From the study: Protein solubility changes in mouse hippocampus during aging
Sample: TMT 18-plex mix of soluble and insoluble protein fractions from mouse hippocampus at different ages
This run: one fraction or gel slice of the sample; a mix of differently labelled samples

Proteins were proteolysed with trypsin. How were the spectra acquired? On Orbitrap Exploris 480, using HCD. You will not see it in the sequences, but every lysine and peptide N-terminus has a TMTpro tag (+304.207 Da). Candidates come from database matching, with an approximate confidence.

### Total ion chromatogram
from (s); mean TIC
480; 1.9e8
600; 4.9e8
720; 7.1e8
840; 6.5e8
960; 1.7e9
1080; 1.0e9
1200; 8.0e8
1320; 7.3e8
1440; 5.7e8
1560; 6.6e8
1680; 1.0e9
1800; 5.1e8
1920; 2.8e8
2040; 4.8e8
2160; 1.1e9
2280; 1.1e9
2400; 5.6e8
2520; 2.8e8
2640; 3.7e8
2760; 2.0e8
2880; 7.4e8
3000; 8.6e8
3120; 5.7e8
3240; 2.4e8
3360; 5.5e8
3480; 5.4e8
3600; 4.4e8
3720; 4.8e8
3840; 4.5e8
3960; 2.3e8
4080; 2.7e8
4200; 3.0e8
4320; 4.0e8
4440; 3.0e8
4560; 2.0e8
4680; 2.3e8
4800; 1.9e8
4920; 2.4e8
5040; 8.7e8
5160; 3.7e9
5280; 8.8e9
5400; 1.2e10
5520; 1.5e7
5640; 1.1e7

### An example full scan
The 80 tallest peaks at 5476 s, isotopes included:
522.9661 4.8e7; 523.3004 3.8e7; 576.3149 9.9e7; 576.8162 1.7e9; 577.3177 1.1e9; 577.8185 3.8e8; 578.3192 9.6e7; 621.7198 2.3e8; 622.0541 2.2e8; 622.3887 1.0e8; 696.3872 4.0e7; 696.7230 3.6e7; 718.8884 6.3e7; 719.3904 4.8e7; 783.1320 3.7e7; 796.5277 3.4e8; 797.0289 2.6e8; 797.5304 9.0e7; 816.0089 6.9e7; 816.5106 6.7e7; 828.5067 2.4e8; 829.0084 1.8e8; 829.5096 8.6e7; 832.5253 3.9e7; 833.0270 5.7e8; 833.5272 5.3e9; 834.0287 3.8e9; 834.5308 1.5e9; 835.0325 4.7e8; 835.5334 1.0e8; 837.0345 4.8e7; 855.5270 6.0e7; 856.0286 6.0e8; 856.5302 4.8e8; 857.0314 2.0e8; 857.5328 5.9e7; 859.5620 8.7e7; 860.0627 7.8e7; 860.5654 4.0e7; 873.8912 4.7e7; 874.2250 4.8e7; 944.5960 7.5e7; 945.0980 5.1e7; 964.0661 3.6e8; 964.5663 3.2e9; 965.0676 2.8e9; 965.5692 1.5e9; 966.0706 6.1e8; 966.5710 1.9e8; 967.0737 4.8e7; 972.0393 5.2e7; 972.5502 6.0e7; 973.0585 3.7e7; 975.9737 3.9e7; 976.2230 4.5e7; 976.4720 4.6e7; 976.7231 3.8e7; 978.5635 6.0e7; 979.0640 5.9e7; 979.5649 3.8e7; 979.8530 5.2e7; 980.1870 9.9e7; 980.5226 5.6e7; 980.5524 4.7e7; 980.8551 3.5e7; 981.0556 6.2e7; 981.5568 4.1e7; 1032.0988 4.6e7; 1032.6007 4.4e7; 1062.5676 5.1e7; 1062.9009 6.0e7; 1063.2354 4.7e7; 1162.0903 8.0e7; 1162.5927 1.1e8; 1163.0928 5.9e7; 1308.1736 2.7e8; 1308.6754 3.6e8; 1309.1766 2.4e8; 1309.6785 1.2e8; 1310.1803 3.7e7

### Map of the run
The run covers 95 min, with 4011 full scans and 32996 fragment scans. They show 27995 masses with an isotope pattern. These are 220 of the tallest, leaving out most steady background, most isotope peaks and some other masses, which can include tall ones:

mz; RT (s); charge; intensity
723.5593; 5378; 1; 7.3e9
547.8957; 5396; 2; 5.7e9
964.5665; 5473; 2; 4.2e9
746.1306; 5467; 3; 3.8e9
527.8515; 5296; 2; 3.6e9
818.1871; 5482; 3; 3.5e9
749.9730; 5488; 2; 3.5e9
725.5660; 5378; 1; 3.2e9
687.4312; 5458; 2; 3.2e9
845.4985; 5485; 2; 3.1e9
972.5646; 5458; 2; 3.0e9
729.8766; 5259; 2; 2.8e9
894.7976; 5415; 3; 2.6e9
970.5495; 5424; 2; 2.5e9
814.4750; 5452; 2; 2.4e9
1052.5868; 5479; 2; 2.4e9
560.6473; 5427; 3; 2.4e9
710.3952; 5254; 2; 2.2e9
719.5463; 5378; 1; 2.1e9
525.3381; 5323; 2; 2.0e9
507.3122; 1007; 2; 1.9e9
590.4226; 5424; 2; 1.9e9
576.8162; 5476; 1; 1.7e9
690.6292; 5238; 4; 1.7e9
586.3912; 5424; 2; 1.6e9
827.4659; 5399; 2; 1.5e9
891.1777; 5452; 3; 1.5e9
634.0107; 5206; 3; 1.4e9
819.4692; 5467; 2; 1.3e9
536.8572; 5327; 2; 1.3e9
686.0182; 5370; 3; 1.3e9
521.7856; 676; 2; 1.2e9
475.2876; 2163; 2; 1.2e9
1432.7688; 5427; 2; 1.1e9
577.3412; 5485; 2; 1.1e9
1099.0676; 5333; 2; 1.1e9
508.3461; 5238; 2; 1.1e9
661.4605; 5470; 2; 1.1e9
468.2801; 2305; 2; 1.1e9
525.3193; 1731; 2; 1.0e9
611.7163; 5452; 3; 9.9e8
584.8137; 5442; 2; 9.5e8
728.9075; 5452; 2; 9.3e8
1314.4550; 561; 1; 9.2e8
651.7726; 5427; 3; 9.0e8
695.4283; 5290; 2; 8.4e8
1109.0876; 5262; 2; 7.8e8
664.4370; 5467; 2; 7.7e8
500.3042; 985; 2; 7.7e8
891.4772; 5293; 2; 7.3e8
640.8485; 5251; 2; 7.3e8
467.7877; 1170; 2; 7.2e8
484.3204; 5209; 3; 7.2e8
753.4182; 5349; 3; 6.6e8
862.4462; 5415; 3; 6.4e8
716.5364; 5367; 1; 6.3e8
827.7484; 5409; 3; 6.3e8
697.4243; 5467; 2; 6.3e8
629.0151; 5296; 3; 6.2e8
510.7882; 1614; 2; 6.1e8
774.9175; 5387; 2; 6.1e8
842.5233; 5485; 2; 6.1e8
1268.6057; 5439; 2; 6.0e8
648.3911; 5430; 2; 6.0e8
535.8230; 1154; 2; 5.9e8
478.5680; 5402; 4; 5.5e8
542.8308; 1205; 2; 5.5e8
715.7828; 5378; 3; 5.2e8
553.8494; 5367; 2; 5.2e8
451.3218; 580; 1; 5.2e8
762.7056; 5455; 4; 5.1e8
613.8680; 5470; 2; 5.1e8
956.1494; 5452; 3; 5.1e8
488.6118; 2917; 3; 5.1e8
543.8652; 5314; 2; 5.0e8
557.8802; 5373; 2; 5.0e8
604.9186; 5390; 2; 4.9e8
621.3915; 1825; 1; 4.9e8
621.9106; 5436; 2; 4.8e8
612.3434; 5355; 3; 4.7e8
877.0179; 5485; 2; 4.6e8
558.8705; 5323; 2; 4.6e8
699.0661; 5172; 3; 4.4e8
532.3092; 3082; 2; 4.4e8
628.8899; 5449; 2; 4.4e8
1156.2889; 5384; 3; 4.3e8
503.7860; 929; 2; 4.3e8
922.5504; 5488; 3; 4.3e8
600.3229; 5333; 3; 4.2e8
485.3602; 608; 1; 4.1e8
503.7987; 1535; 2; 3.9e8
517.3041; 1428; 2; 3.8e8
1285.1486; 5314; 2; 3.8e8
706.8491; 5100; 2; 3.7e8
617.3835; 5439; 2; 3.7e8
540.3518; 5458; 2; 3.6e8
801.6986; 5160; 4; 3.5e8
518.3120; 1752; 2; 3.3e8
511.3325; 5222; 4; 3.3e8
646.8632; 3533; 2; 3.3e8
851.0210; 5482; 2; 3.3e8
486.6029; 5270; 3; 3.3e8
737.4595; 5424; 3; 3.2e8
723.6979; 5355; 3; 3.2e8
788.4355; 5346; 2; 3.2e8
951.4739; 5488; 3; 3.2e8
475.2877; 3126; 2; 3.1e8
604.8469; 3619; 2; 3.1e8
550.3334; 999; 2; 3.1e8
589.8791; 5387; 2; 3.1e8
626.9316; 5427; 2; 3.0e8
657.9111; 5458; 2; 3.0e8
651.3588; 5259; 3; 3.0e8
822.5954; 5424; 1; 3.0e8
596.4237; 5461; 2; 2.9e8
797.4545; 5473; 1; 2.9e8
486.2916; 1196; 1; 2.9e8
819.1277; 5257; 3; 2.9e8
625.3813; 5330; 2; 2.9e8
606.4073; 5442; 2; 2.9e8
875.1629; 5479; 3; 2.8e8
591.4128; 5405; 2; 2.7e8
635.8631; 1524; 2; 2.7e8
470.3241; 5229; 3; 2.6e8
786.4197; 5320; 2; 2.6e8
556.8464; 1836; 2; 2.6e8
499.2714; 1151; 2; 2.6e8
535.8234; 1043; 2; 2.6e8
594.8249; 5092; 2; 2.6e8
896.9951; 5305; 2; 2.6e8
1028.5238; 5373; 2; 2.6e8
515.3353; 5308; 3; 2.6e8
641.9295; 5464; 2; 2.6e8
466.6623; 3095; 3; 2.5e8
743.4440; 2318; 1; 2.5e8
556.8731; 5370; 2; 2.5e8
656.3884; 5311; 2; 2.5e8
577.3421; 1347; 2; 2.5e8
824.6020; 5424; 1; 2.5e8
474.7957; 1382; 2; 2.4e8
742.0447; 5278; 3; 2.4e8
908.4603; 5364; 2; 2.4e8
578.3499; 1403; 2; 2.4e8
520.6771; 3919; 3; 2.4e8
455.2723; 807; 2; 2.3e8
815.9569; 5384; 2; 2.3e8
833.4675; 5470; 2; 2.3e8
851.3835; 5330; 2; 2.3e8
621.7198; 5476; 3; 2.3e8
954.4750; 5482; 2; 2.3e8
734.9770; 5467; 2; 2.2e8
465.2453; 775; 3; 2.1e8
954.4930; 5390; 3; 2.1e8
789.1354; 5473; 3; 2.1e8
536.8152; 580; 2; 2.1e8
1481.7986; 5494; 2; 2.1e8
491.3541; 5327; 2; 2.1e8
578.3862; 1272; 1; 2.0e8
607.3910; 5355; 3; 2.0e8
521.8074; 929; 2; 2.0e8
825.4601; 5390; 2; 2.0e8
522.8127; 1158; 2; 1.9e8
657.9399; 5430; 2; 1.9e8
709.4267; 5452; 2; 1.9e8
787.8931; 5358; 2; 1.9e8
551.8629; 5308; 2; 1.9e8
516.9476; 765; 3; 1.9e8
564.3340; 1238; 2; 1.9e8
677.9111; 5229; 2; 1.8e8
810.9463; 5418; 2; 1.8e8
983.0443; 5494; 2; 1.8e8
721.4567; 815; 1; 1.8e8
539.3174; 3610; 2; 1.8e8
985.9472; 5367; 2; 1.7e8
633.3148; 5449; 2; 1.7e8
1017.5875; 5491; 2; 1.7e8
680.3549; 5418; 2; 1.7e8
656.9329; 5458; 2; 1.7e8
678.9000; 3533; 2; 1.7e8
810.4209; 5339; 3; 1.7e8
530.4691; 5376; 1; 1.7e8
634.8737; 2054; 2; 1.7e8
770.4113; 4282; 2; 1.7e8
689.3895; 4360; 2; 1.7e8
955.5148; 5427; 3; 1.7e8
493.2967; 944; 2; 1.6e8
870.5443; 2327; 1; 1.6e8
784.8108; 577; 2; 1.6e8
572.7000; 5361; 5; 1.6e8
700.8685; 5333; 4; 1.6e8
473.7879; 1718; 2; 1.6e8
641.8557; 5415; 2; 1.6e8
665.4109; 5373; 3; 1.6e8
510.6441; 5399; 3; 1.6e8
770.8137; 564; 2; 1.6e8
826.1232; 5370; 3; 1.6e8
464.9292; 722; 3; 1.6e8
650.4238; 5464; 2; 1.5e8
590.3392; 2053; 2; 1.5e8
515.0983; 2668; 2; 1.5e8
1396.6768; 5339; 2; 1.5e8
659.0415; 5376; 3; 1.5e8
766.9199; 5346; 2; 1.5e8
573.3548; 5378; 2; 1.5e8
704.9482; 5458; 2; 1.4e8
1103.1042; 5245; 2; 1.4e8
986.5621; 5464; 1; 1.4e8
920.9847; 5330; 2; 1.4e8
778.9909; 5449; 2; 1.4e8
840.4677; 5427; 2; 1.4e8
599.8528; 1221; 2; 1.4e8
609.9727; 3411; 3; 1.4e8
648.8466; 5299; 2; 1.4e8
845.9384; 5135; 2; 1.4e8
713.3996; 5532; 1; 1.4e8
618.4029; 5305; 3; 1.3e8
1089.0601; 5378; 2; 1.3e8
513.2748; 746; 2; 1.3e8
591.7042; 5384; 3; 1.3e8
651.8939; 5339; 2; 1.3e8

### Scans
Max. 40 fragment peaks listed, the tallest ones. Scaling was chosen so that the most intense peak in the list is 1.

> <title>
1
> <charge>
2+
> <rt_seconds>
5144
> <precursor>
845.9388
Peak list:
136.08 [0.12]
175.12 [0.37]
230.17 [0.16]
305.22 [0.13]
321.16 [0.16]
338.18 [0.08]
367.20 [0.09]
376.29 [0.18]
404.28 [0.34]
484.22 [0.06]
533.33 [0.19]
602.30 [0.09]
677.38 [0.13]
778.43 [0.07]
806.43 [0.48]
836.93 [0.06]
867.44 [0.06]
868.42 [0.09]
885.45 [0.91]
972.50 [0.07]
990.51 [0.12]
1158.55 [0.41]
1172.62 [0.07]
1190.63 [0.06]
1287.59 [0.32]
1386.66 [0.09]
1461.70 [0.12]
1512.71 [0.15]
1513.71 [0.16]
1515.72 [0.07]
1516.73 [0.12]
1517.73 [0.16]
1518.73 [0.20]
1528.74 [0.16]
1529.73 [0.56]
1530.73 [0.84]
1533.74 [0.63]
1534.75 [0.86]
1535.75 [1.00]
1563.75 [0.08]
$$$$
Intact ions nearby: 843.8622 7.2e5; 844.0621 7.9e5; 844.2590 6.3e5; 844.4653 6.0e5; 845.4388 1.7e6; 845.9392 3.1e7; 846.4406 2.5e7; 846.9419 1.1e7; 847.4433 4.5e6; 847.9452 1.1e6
Top candidate: VEGSEPSVTYYR
Probability correct: 99%
Labelled peaks: 885.45 (y7) | 806.43 (b5) | 1158.55 (y10) | 175.12 (y1) | 404.28 (b1) | 1287.59 (y11) | 533.33 (b2) | 376.29 (a1) | 321.16 (y2-NH3) | 305.22 (whole tag) | 677.38 (b4) | 136.08 (imm Y) | 990.51 (b7) | 602.30 (y4) | 868.42 (y7-NH3) | 338.18 (y2) | 972.50 (b7-H2O) | 778.43 (a5) | 1172.62 (b9-H2O) | 836.93 (parent-H2O++) | 867.44 (y7-H2O) | 484.22 (y3-NH3) | 1190.63 (b9)

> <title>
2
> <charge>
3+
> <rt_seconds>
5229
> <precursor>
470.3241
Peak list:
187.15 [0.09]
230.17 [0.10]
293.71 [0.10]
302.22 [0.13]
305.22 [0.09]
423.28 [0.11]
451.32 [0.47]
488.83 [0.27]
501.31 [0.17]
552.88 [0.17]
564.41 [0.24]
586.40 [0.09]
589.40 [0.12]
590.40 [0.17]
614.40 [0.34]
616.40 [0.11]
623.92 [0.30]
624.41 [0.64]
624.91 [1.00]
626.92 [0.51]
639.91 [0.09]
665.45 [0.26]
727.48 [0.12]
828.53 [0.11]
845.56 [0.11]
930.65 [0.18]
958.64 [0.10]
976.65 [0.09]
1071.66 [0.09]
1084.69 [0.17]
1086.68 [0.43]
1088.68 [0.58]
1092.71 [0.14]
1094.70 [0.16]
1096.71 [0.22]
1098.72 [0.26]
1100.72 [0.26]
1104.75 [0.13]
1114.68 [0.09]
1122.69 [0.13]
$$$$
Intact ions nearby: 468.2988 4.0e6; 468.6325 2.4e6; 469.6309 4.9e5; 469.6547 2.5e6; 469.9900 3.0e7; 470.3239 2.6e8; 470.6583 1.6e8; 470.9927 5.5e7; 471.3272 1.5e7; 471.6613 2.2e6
Top candidate: RGILTLK
Probability correct: 95%
Labelled peaks: 451.32 (y1) | 614.40 (b3-NH3) | 665.45 (y3) | 564.41 (y2) | 930.65 (a6) | 501.31 (b2-NH3) | 727.48 (b4-NH3) | 423.28 (b5++) | 845.56 (b5) | 828.53 (b5-NH3) | 958.64 (b6) | 305.22 (whole tag)

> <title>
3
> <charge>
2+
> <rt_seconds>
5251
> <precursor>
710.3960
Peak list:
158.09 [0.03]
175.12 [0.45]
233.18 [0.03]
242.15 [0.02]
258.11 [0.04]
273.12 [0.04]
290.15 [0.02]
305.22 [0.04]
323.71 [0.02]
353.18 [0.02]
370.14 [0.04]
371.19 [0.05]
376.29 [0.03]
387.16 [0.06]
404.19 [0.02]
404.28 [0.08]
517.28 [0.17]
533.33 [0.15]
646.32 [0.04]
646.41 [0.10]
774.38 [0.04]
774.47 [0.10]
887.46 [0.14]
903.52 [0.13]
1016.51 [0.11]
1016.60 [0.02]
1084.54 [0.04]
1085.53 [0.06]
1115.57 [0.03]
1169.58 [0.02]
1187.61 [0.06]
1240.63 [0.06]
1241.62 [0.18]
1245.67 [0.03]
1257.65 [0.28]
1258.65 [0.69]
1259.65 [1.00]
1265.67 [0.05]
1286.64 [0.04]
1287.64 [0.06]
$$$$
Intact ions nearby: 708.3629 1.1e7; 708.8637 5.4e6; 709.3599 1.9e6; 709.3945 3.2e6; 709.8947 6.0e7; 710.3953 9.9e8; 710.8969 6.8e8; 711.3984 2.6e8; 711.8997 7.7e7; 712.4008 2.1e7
Top candidate: VELQELNDR
Probability correct: 99%
Labelled peaks: 175.12 (y1) | 517.28 (y4) | 533.33 (b2) | 887.46 (y7) | 903.52 (b5) | 1016.51 (y8) | 646.41 (b3) | 774.47 (b4) | 404.28 (b1) | 387.16 (y3-NH3) | 371.19 (int. ELQ) | 646.32 (y5) | 273.12 (y2-NH3) | 305.22 (whole tag) | 774.38 (y6) | 1245.67 (b8) | 376.29 (a1) | 158.09 (y1-NH3) | 353.18 (int. ELQ-H2O) | 1016.60 (b6) | 404.19 (y3) | 290.15 (y2)

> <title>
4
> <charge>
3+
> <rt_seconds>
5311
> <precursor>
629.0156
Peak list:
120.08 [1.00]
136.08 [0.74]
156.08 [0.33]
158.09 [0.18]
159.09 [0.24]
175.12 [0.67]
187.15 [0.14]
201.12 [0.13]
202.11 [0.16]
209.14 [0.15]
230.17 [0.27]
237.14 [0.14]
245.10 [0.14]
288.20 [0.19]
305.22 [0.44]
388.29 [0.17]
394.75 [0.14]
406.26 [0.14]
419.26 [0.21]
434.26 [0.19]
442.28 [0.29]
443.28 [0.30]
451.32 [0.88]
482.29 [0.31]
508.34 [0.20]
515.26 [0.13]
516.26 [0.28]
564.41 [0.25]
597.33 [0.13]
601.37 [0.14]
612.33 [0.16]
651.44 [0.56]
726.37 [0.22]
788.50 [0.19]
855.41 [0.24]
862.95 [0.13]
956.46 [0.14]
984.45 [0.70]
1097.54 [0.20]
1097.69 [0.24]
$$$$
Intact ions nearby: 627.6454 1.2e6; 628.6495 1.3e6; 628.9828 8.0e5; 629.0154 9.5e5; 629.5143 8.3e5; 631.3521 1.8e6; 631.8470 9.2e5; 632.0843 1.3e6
Top candidate: EYEEEIHSLK
Probability correct: 99%
Labelled peaks: 451.32 (y1) | 136.08 (imm Y) | 984.45 (b5) | 651.44 (y3) | 305.22 (whole tag) | 564.41 (y2) | 855.41 (b4) | 726.37 (b3) | 1097.54 (b6) | 434.26 (b1) | 788.50 (y4) | 406.26 (a1) | 394.75 (y4++) | 956.46 (a5) | 597.33 (b2)

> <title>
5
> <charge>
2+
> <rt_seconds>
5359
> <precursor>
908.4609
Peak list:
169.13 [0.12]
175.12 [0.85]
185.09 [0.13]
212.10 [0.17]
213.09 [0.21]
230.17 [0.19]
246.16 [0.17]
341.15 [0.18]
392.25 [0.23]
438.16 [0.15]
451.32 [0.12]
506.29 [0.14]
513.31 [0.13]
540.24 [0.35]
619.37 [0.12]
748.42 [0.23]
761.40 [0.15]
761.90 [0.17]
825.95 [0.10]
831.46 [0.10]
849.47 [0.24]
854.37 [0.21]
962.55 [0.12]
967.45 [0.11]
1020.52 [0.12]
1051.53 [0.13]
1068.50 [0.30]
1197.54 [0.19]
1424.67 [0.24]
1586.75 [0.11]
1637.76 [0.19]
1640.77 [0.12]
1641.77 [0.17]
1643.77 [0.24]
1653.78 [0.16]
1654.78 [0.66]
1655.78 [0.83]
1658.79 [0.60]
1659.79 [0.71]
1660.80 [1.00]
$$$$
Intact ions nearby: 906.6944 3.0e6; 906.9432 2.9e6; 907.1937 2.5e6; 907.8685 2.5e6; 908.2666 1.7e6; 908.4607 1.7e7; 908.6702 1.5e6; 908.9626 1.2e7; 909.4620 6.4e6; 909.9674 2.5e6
Top candidate: SGGIETIANEYSDR
Probability correct: 99%
Labelled peaks: 175.12 (y1) | 540.24 (y4) | 1068.50 (y9) | 849.47 (b6) | 1424.67 (y13) | 392.25 (b1) | 748.42 (b5) | 854.37 (y7) | 1197.54 (y10) | 506.29 (b3) | 962.55 (b7) | 619.37 (b4) | 967.45 (y8) | 831.46 (b6-H2O)

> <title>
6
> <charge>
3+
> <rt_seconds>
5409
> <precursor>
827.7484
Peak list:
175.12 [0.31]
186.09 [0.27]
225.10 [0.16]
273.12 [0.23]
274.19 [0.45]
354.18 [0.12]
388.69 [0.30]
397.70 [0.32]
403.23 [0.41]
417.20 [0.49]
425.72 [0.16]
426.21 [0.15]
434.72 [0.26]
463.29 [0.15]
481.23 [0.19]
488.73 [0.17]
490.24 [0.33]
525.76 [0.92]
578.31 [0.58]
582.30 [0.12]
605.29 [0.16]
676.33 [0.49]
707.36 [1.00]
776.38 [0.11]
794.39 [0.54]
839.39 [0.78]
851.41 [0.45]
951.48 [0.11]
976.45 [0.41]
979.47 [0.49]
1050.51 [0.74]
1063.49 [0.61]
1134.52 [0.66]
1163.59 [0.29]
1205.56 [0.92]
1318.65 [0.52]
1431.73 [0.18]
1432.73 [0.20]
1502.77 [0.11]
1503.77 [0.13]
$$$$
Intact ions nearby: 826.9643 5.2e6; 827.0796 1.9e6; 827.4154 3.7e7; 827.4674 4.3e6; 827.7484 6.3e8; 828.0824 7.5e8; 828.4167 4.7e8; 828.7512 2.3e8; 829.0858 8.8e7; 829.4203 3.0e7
Top candidate: SADESGQALLAASHYASDEVR
Probability correct: 99%
Labelled peaks: 707.36 (b4) | 1205.56 (y11) | 839.39 (y7) | 1050.51 (b8) | 1134.52 (y10) | 1063.49 (y9) | 578.31 (b3) | 794.39 (b5) | 1318.65 (y12) | 676.33 (y6) | 979.47 (b7) | 274.19 (y2) | 851.41 (b6) | 403.23 (y3) | 976.45 (y8) | 175.12 (y1) | 1163.59 (b9) | 186.09 (int. GQ) | 273.12 (int. SGQ) | 1432.73 (y13 isotope) | 1431.73 (y13) | 488.73 (y8++) | 225.10 (int. SH) | 605.29 (y5) | 463.29 (b2) | 1503.77 (y14 isotope) | 951.48 (a7) | 1502.77 (y14) | 776.38 (b5-H2O)

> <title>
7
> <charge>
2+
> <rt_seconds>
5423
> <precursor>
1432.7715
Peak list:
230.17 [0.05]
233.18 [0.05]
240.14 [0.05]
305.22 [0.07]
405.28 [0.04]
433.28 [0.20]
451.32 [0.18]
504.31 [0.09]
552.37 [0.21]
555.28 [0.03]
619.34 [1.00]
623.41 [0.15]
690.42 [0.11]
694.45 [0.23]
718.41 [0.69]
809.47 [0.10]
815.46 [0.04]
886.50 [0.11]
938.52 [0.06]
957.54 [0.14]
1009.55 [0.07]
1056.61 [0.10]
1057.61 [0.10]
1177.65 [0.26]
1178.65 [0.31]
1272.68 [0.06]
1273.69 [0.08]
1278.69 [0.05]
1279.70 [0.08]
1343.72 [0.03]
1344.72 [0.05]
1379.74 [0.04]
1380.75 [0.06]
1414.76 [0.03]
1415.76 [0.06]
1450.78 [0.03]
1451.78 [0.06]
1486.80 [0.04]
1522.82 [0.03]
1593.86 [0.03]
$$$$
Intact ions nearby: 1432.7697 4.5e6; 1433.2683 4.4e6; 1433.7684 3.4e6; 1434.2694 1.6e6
Top candidate: QADVPAAVTDAAATTPAAEDAATK
Probability correct: 99%
Labelled peaks: 619.34 (b3) | 718.41 (b4) | 1178.65 (y9 isotope) | 1177.65 (y9) | 694.45 (y4) | 552.37 (y2) | 433.28 (b1) | 451.32 (y1) | 623.41 (y3) | 957.54 (b7) | 690.42 (a4) | 886.50 (b6) | 1057.61 (b8 isotope) | 809.47 (y5) | 1056.61 (b8) | 504.31 (b2) | 1273.69 (b10 isotope) | 1279.70 (y10 isotope) | 1009.55 (y7) | 305.22 (whole tag) | 938.52 (y6) | 1380.75 (y11 isotope) | 1272.68 (b10) | 1451.78 (y12 isotope) | 1278.69 (y10) | 1344.72 (b11 isotope) | 240.14 (int. PAA) | 405.28 (a1) | 1379.74 (y11) | 815.46 (b5) | 1450.78 (y12) | 1343.72 (b11) | 1414.76 (b12) | 555.28 (int. PAAVTD)

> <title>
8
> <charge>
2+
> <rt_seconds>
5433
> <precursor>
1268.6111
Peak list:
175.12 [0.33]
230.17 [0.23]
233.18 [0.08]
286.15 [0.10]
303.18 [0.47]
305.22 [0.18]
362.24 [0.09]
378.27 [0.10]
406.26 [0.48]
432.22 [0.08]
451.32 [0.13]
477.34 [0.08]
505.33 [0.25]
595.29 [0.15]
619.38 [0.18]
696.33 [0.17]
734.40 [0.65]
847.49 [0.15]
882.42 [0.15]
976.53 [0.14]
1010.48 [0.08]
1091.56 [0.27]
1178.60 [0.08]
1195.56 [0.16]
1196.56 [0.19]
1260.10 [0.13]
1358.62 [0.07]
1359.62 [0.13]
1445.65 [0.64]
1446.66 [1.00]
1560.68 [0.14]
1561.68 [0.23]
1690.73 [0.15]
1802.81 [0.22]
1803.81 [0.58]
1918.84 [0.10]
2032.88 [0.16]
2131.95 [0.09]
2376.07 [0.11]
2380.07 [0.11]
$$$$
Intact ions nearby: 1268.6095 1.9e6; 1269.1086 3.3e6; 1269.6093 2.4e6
Top candidate: TVNDLEDSYGQQWTYEQR
Probability correct: 99%
Labelled peaks: 1446.66 (y11 isotope) | 734.40 (b4) | 1445.65 (y11) | 406.26 (b1) | 303.18 (y2) | 175.12 (y1) | 1091.56 (b7) | 505.33 (b2) | 1561.68 (y12 isotope) | 1802.81 (y14) | 1196.56 (y9 isotope) | 305.22 (whole tag) | 619.38 (b3) | 696.33 (y5) | 1195.56 (y9) | 882.42 (y6) | 595.29 (y4) | 847.49 (b5) | 976.53 (b6) | 1560.68 (y12) | 1260.10 (parent-NH3++) | 286.15 (y2-NH3) | 378.27 (a1) | 477.34 (a2) | 432.22 (y3) | 1178.60 (b8) | 1010.48 (y7) | 1358.62 (y10)

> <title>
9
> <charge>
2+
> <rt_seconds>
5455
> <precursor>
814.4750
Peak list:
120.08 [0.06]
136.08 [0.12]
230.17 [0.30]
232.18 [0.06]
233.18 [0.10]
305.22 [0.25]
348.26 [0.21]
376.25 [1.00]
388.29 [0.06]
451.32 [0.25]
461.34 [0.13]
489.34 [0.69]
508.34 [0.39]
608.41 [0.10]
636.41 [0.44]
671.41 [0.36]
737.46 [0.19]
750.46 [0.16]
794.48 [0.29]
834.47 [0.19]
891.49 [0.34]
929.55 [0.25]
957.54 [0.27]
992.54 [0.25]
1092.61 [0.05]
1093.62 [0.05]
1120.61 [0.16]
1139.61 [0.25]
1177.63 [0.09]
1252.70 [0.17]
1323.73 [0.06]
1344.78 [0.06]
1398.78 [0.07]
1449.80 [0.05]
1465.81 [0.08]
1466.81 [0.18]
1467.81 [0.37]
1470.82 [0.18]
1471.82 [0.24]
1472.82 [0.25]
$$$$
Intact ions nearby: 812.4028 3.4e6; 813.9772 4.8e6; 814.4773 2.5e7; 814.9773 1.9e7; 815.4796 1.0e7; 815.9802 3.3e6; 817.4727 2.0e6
Top candidate: AIFTGYYGK
Probability correct: 99%
Labelled peaks: 376.25 (b1) | 489.34 (b2) | 636.41 (b3) | 508.34 (y2) | 671.41 (y3) | 891.49 (y5) | 794.48 (b5) | 957.54 (b6) | 451.32 (y1) | 1139.61 (y7) | 929.55 (a6) | 992.54 (y6) | 305.22 (whole tag) | 348.26 (a1) | 737.46 (b4) | 834.47 (y4) | 1252.70 (y8) | 1120.61 (b7) | 461.34 (a2) | 136.08 (imm Y) | 608.41 (a3) | 1177.63 (b8) | 120.08 (imm F) | 1093.62 (a7 isotope) | 1092.61 (a7)

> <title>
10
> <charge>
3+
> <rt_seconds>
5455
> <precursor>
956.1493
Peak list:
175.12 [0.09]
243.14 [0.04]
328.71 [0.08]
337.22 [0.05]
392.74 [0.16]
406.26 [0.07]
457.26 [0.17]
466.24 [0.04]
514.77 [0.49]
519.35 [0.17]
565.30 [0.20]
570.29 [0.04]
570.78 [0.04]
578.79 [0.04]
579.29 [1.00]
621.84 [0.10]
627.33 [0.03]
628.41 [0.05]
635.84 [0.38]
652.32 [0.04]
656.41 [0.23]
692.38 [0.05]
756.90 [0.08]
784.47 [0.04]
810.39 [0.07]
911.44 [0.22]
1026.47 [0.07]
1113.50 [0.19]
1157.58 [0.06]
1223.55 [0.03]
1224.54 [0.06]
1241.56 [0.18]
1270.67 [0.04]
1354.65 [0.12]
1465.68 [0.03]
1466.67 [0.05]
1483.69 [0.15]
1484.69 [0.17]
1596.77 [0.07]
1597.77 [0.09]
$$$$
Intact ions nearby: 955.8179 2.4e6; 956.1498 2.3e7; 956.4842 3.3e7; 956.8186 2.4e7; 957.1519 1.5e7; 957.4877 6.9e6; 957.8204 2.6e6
Top candidate: TIHQEDELIEIQSDTGTWYQR
Probability correct: 99%
Labelled peaks: 579.29 (b7++) | 514.77 (b6++) | 635.84 (b8++) | 656.41 (b3) | 911.44 (y7) | 1113.50 (y9) | 1241.56 (y10) | 457.26 (b5++) | 1484.69 (y12 isotope) | 519.35 (b2) | 392.74 (b4++) | 1483.69 (y12) | 1354.65 (y11) | 175.12 (y1) | 1597.77 (y13 isotope) | 328.71 (b3++) | 756.90 (b10++) | 406.26 (b1) | 1596.77 (y13) | 810.39 (y6) | 1026.47 (y8) | 1224.54 (y10-NH3) | 1157.58 (b7) | 628.41 (a3) | 692.38 (b9++) | 1466.67 (y12-NH3) | 570.78 (b7-NH3++) | 784.47 (b4) | 466.24 (y3) | 1270.67 (b8) | 652.32 (y4) | 570.29 (b7-H2O++) | 243.14 (int. EL) | 1465.68 (y12-H2O) | 1223.55 (y10-H2O)

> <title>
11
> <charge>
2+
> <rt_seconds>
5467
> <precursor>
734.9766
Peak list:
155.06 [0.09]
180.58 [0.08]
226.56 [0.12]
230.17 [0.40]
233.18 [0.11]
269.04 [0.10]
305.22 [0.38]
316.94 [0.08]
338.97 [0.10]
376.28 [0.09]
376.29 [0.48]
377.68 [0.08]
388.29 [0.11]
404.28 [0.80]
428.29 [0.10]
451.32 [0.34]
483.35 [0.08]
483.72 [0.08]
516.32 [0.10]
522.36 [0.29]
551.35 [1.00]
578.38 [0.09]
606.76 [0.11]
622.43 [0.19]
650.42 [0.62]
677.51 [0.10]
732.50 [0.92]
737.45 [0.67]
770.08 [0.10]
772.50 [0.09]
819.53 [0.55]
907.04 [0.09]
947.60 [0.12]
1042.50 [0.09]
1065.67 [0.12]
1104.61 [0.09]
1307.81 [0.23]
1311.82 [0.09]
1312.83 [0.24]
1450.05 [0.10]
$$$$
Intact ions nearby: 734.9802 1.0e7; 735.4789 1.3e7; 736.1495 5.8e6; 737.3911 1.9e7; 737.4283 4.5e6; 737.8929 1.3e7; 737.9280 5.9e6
Top candidate: VFVSPLAK
Probability correct: 99%
Labelled peaks: 551.35 (b2) | 732.50 (y4) | 404.28 (b1) | 737.45 (b4) | 650.42 (b3) | 819.53 (y5) | 376.29 (a1) | 305.22 (whole tag) | 451.32 (y1) | 522.36 (y2) | 622.43 (a3) | 947.60 (b6) | 1065.67 (y7)

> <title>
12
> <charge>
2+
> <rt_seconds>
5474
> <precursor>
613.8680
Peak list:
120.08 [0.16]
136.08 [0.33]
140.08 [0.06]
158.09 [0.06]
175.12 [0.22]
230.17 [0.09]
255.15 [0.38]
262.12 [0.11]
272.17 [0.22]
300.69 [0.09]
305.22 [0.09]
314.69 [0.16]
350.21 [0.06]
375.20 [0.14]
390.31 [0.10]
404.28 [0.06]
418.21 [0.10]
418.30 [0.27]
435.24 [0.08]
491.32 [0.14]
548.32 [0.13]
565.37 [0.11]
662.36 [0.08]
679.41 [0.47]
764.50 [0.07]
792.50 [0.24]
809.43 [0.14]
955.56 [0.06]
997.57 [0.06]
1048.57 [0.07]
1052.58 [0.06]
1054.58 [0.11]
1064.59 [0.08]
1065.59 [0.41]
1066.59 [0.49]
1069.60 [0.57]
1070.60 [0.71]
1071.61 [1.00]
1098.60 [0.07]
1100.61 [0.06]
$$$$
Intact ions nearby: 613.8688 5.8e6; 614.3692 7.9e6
Top candidate: IFNLYPR
Probability correct: 99%
Labelled peaks: 679.41 (b3) | 255.15 (y2-NH3) | 136.08 (imm Y) | 418.30 (b1) | 792.50 (b4) | 272.17 (y2) | 175.12 (y1) | 120.08 (imm F) | 809.43 (y6) | 375.20 (int. FNL) | 548.32 (y4) | 565.37 (b2) | 390.31 (a1) | 418.21 (y3-NH3) | 305.22 (whole tag) | 435.24 (y3) | 662.36 (y5) | 764.50 (a4) | 955.56 (b5) | 158.09 (y1-NH3)

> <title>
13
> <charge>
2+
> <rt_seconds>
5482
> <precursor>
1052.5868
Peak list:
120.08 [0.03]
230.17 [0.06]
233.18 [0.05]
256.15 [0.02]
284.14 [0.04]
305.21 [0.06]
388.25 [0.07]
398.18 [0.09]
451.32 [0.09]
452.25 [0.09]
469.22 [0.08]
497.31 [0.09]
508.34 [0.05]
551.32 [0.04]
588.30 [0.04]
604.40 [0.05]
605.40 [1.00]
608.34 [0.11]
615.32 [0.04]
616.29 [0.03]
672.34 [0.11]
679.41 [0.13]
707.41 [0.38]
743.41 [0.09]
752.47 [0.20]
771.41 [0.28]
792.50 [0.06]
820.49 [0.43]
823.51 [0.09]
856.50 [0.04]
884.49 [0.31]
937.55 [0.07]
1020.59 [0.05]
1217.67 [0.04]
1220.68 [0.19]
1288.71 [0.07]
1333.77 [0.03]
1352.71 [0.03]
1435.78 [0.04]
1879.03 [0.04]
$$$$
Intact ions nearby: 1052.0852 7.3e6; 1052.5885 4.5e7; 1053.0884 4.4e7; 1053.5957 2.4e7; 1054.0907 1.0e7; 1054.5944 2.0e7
Top candidate: M[+15.9949]YGVLPWNAFPGK
Probability correct: 99%
Labelled peaks: 605.40 (y3) | 820.49 (b5-CH4SO) | 707.41 (b4-CH4SO) | 884.49 (b5) | 771.41 (b4) | 752.47 (y4) | 1220.68 (y8) | 608.34 (b3-CH4SO) | 672.34 (b3) | 452.25 (b1) | 398.18 (int. PWN) | 743.41 (a4) | 451.32 (y1) | 823.51 (y5) | 469.22 (int. PWNA) | 937.55 (y6) | 1288.71 (b9-CH4SO) | 305.21 (whole tag) | 508.34 (y2) | 1020.59 (parent-CH4SO++) | 856.50 (a5) | 284.14 (int. PW) | 1217.67 (b8-CH4SO) | 1435.78 (b10-CH4SO) | 551.32 (b2-CH4SO) | 615.32 (b2) | 616.29 (int. PWNAF) | 1333.77 (y9) | 120.08 (imm F) | 1352.71 (b9) | 256.15 (int. PW-CO)

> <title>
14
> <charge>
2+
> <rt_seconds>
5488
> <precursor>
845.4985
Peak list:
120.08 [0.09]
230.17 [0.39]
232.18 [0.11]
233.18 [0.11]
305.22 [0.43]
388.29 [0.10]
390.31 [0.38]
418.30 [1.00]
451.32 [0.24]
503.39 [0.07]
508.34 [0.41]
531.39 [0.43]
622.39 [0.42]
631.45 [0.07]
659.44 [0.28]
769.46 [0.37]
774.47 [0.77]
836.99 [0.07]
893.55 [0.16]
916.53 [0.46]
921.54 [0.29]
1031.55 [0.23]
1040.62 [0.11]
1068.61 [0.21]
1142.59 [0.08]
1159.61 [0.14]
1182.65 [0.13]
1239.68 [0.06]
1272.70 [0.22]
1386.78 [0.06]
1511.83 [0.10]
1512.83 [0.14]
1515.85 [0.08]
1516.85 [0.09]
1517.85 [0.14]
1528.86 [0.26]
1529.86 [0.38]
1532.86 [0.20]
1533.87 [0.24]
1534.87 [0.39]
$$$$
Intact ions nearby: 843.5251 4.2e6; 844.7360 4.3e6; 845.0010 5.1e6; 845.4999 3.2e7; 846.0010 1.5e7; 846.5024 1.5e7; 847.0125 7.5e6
Top candidate: LLQDFFNGK
Probability correct: 99%
Labelled peaks: 418.30 (b1) | 774.47 (b4) | 916.53 (y5) | 531.39 (b2) | 305.22 (whole tag) | 622.39 (y3) | 508.34 (y2) | 390.31 (a1) | 769.46 (y4) | 921.54 (b5) | 659.44 (b3) | 451.32 (y1) | 1031.55 (y6) | 1272.70 (y8) | 1068.61 (b6) | 893.55 (a5) | 1159.61 (y7) | 1182.65 (b7) | 1040.62 (a6) | 120.08 (imm F) | 1142.59 (y7-NH3) | 836.99 (parent-NH3++) | 631.45 (a3) | 503.39 (a2) | 1239.68 (b8)

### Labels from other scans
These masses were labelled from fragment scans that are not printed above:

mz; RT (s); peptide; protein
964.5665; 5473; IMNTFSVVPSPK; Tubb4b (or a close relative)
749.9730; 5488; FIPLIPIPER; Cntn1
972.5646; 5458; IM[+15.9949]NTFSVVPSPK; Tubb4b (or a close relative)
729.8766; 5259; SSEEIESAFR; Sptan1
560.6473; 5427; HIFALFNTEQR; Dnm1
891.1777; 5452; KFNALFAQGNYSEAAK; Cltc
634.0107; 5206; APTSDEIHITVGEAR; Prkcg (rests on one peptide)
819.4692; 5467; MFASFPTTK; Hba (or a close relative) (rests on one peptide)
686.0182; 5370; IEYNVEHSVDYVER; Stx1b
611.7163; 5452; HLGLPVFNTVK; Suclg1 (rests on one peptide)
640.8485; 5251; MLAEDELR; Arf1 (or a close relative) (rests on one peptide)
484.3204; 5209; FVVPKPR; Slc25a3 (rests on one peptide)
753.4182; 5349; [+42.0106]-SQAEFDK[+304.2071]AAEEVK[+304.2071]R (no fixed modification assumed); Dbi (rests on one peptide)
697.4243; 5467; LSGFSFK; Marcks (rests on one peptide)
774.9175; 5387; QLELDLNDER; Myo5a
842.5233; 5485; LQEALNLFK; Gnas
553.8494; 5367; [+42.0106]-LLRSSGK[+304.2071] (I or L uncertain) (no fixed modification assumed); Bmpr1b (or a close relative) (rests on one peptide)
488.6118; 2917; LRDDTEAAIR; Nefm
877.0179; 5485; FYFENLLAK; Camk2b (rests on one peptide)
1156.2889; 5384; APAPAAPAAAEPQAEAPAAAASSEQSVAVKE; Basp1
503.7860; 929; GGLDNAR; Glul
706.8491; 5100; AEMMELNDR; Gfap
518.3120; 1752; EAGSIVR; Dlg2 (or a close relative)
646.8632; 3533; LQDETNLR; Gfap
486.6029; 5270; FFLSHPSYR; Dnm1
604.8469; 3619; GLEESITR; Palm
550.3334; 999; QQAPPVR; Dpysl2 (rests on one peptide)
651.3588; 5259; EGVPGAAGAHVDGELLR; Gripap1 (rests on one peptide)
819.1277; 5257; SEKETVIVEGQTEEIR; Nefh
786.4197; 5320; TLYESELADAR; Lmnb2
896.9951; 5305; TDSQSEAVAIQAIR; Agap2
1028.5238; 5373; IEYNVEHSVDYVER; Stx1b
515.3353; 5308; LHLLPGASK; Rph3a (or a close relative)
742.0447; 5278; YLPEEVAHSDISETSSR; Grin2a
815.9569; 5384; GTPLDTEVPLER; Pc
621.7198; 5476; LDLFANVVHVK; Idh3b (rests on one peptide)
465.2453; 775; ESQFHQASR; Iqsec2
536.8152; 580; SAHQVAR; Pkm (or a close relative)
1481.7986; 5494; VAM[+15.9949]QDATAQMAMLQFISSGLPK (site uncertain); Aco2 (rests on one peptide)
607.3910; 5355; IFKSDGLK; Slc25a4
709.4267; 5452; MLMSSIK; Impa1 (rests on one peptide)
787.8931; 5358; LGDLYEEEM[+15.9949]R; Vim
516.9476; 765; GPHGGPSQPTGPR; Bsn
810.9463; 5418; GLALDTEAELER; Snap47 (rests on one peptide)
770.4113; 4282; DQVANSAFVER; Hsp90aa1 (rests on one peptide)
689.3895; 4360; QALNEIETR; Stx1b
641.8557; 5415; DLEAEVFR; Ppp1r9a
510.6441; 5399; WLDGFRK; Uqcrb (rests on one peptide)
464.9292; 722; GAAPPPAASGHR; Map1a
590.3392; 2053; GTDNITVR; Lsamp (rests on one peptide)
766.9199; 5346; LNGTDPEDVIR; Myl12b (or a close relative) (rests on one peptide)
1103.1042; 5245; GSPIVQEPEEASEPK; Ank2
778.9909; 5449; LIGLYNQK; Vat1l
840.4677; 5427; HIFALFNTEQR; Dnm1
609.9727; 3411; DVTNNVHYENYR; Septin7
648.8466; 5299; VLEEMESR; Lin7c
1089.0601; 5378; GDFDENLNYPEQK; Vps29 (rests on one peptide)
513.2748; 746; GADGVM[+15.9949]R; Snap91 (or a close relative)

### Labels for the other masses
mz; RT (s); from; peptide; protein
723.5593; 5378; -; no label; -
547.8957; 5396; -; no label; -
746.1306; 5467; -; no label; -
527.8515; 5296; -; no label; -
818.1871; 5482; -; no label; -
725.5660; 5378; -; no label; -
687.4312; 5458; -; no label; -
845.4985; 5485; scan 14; LLQDFFNGK; Hspa8 (or a close relative)
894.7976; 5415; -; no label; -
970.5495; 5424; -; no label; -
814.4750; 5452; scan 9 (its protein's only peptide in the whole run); AIFTGYYGK; Cnp (rests on one peptide)
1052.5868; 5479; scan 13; M[+15.9949]YGVLPWNAFPGK; Plp1
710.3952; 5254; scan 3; VELQELNDR; Vim (or a close relative)
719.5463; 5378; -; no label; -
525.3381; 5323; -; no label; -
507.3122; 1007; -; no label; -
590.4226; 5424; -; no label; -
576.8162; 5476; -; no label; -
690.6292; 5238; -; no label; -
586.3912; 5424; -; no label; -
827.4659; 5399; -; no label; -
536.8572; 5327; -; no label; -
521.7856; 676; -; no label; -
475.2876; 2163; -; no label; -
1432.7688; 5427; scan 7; QADVPAAVTDAAATTPAAEDAATK; Gap43
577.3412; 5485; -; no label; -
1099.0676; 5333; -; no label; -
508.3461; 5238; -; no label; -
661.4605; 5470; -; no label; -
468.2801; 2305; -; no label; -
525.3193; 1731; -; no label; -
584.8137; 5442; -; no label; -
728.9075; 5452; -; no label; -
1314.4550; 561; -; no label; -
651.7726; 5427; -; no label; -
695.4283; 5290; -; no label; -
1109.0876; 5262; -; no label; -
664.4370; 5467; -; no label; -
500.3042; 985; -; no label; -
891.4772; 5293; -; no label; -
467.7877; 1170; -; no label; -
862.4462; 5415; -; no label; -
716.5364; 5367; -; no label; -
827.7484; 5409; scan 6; SADESGQALLAASHYASDEVR; Sptan1
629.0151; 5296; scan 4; EYEEEIHSLK; Syngap1
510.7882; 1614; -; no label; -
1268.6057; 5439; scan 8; TVNDLEDSYGQQWTYEQR; Atp1a3
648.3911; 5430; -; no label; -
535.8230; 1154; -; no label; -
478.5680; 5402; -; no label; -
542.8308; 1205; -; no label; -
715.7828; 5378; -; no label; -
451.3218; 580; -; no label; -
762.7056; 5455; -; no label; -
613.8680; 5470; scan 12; IFNLYPR; Crmp1 (or a close relative)
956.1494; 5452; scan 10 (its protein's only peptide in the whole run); TIHQEDELIEIQSDTGTWYQR; Sv2a (rests on one peptide)
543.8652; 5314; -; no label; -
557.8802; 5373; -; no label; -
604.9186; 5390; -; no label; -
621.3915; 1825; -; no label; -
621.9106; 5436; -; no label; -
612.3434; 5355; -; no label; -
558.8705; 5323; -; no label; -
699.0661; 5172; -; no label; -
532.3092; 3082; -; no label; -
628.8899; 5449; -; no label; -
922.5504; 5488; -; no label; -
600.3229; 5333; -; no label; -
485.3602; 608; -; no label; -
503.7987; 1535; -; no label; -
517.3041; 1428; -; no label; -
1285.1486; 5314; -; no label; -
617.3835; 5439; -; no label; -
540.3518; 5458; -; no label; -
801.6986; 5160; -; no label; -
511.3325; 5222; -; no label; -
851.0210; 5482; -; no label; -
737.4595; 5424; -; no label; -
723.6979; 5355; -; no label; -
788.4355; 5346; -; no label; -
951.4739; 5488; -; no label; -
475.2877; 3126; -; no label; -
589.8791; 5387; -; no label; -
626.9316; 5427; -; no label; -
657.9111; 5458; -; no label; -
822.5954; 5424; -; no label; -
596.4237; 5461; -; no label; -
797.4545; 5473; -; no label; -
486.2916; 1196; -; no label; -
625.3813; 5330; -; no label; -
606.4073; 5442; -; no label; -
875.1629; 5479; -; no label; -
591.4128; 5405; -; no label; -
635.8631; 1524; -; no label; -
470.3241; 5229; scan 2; RGILTLK; Actg1 (or a close relative)
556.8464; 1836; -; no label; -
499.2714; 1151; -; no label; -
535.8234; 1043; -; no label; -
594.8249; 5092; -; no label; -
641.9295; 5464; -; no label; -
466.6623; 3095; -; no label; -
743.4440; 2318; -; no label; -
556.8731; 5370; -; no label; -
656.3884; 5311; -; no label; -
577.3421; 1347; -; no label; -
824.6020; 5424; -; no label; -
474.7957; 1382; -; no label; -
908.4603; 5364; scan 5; SGGIETIANEYSDR; Hspa4l
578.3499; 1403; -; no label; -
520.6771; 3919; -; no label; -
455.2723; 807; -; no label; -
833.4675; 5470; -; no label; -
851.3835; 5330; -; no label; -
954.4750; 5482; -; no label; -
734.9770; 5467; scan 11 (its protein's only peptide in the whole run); VFVSPLAK; Dlat (rests on one peptide)
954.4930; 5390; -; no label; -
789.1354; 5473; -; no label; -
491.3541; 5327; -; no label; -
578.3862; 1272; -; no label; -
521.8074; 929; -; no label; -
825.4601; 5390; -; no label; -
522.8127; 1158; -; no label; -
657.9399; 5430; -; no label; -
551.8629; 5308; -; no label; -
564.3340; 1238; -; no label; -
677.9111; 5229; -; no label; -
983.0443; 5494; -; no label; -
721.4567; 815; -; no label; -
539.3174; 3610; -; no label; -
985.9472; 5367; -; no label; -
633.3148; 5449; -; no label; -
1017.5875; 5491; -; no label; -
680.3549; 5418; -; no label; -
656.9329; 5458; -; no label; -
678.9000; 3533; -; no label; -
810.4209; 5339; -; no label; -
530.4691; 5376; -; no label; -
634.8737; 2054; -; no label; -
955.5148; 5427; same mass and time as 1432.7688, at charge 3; QADVPAAVTDAAATTPAAEDAATK; Gap43
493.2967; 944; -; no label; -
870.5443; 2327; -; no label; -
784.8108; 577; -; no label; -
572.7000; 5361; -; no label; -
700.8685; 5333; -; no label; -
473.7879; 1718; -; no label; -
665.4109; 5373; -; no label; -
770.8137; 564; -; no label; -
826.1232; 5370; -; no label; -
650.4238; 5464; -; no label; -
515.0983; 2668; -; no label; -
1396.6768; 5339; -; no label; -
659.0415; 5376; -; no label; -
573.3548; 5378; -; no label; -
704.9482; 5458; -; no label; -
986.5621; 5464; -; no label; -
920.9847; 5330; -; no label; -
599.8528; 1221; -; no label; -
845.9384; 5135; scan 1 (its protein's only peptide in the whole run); VEGSEPSVTYYR; Cyb5b (rests on one peptide)
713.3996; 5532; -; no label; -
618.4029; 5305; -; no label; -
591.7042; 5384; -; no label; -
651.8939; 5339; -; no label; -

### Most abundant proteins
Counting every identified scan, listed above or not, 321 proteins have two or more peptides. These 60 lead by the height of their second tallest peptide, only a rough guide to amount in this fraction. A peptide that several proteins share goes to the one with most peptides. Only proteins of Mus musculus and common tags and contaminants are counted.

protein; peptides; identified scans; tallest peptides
Spectrin alpha chain, non-erythrocytic 1 (Sptan1, P16546); 10; 37; 2.8e9 1.1e9 6.3e8
Guanine nucleotide-binding protein G(s) subunit alpha isoforms XLas (Gnas, Q6R0H7); 3; 3; 5.3e9 6.1e8 9.7e5
Glial fibrillary acidic protein (Gfap, P03995); 5; 59; 3.7e8 3.3e8 1.2e8
Dynamin-1 (Dnm1, P39053); 5; 11; 2.4e9 3.3e8 4.1e7
ADP/ATP translocase 1 (Slc25a4, P48962); 2; 4; 5.9e9 2.0e8
Vimentin (Vim, P20152); 5; 15; 2.2e9 1.9e8 3.1e7
AP-2 complex subunit beta (Ap2b1, Q9DBG3); 4; 6; 7.2e8 1.9e8 1.7e6
Syntaxin-1B (Stx1b, P61264); 2; 14; 1.3e9 1.7e8
Clathrin coat assembly protein AP180 (Snap91, Q61548) (or a close relative); 2; 7; 7.2e8 1.3e8
Alpha-internexin (Ina, P46660); 4; 15; 1.4e8 1.1e8 6.9e6
Unconventional myosin-Va (Myo5a, Q99104); 3; 9; 6.1e8 1.1e8 5.2e6
Neurofilament medium polypeptide (Nefm, P08553); 7; 35; 5.1e8 9.8e7 7.5e6
Clathrin heavy chain 1 (Cltc, Q68FD5); 3; 4; 1.5e9 8.4e7 5.1e5
Vesicle-fusing ATPase (Nsf, P46460); 2; 14; 6.9e8 7.5e7
Myosin-10 (Myh10, Q61879); 4; 10; 1.2e8 7.4e7 4.8e7
Oxidation resistance protein 1 (Oxr1, Q4KMM3); 4; 15; 1.0e8 6.8e7 4.7e6
Rabphilin-3A (Rph3a, P47708); 4; 9; 2.6e8 6.1e7 4.1e6
Pyruvate carboxylase, mitochondrial (Pc, Q05920); 2; 2; 2.3e8 5.9e7
Ankyrin-2 (Ank2, Q8C8R3); 7; 19; 1.4e8 5.6e7 1.6e7
Neurofilament heavy polypeptide (Nefh, P19246); 7; 13; 2.9e8 5.5e7 5.4e7
Microtubule-associated protein 1B (Map1b, P14873); 4; 25; 6.5e7 5.4e7 1.4e7
Septin-7 (Septin7, O55131); 2; 23; 1.4e8 5.4e7
Spectrin beta chain, non-erythrocytic 1 (Sptbn1, Q62261); 8; 32; 5.3e7 5.0e7 4.2e7
Dihydropyrimidinase-related protein 1 (Crmp1, P97427); 2; 4; 5.1e8 4.0e7
Calcium/calmodulin-dependent protein kinase type II subunit alpha (Camk2a, P11798); 5; 11; 5.5e7 3.9e7 4.6e6
Microtubule-associated protein 1A (Map1a, Q9QYR6); 7; 34; 1.6e8 3.6e7 1.5e7
SRC kinase signaling inhibitor 1 (Srcin1, Q9QWI6); 6; 26; 4.5e7 3.4e7 8.6e6
Neurabin-1 (Ppp1r9a, H3BJD6); 5; 20; 1.6e8 3.3e7 2.7e7
Keratin, type II cytoskeletal 1 (KRT1, P04264, Homo sapiens), a common contaminant; 4; 26; 8.4e7 2.9e7 3.8e6
Microtubule-associated protein 6 (Map6, Q7TSJ2); 5; 18; 4.3e7 2.9e7 2.8e7
Ubiquitin-like modifier-activating enzyme 1 (Uba1, Q02053); 2; 7; 9.8e7 2.7e7
Plectin (Plec, Q9QXS1); 10; 26; 3.0e7 2.5e7 9.0e6
Glutamine synthetase (Glul, P15105); 3; 23; 4.3e8 2.4e7 1.3e5
V-type proton ATPase subunit H (Atp6v1h, Q8BVE3); 2; 7; 4.0e7 2.4e7
Liprin-alpha-2 (Ppfia2, Q8BSS9); 6; 22; 8.6e7 1.9e7 1.4e7
Arf-GAP with GTPase, ANK repeat and PH domain-containing protein 2 (Agap2, Q3UHD9); 3; 7; 2.6e8 1.9e7 3.1e5
Protein lin-7 homolog C (Lin7c, O88952); 2; 7; 1.4e8 1.9e7
Protein bassoon (Bsn, O88737); 7; 22; 1.9e8 1.7e7 8.8e6
Plasma membrane calcium-transporting ATPase 2 (Atp2b2, Q9R0K7); 3; 8; 4.0e7 1.6e7 2.2e6
IQ motif and SEC7 domain-containing protein 2 (Iqsec2, Q5DU25); 6; 20; 2.1e8 1.5e7 8.6e6
26S proteasome non-ATPase regulatory subunit 12 (Psmd12, Q9D8W5); 4; 12; 2.4e7 1.5e7 3.5e6
Heat shock 70 kDa protein 4L (Hspa4l, P48722); 2; 2; 2.4e8 1.5e7
Protein piccolo (Pclo, Q9QYX7); 9; 20; 2.1e7 1.4e7 8.8e6
Prelamin-A/C (Lmna, P48678); 6; 15; 5.2e7 1.4e7 1.1e7
Heterogeneous nuclear ribonucleoprotein M (Hnrnpm, Q9D0E1); 4; 14; 4.4e7 1.3e7 3.1e6
Tubulin beta-4B chain (Tubb4b, P68372) (or a close relative); 5; 11; 4.2e9 1.3e7 5.1e6
ADP-ribosylation factor 5 (Arf5, P84084); 2; 9; 9.3e7 1.3e7
Heat shock protein HSP 90-beta (Hsp90ab1, P11499); 2; 7; 6.1e7 1.3e7
Eukaryotic translation initiation factor 3 subunit A (Eif3a, P23116); 3; 7; 2.0e7 1.2e7 4.2e6
Microtubule-associated protein tau (Mapt, P10637); 2; 3; 1.2e7 1.2e7
Heat shock cognate 71 kDa protein (Hspa8, P63017); 2; 3; 3.1e9 1.2e7
Cytoplasmic dynein 1 heavy chain 1 (Dync1h1, Q9JHU4); 8; 12; 1.2e7 1.1e7 6.3e6
cGMP-dependent 3',5'-cyclic phosphodiesterase (Pde2a, Q922S4); 4; 5; 7.3e7 1.1e7 1.1e6
Eukaryotic translation initiation factor 4B (Eif4b, Q8BGD9); 3; 20; 2.1e7 9.0e6 1.3e6
Neuron-specific calcium-binding protein hippocalcin (Hpca, P84075) (or a close relative); 3; 46; 1.7e8 8.9e6 5.9e6
Serine/threonine-protein kinase PAK 1 (Pak1, O88643); 2; 3; 1.0e8 8.8e6
ER membrane protein complex subunit 1 (Emc1, Q8C7X2); 2; 11; 3.6e7 8.5e6
Disks large-associated protein 1 (Dlgap1, Q9D415); 3; 6; 3.4e7 8.2e6 6.6e6
Merlin (Nf2, P46662); 3; 5; 2.1e7 8.2e6 3.2e6
Rho-associated protein kinase 2 (Rock2, P70336); 3; 5; 8.0e7 8.1e6 2.1e6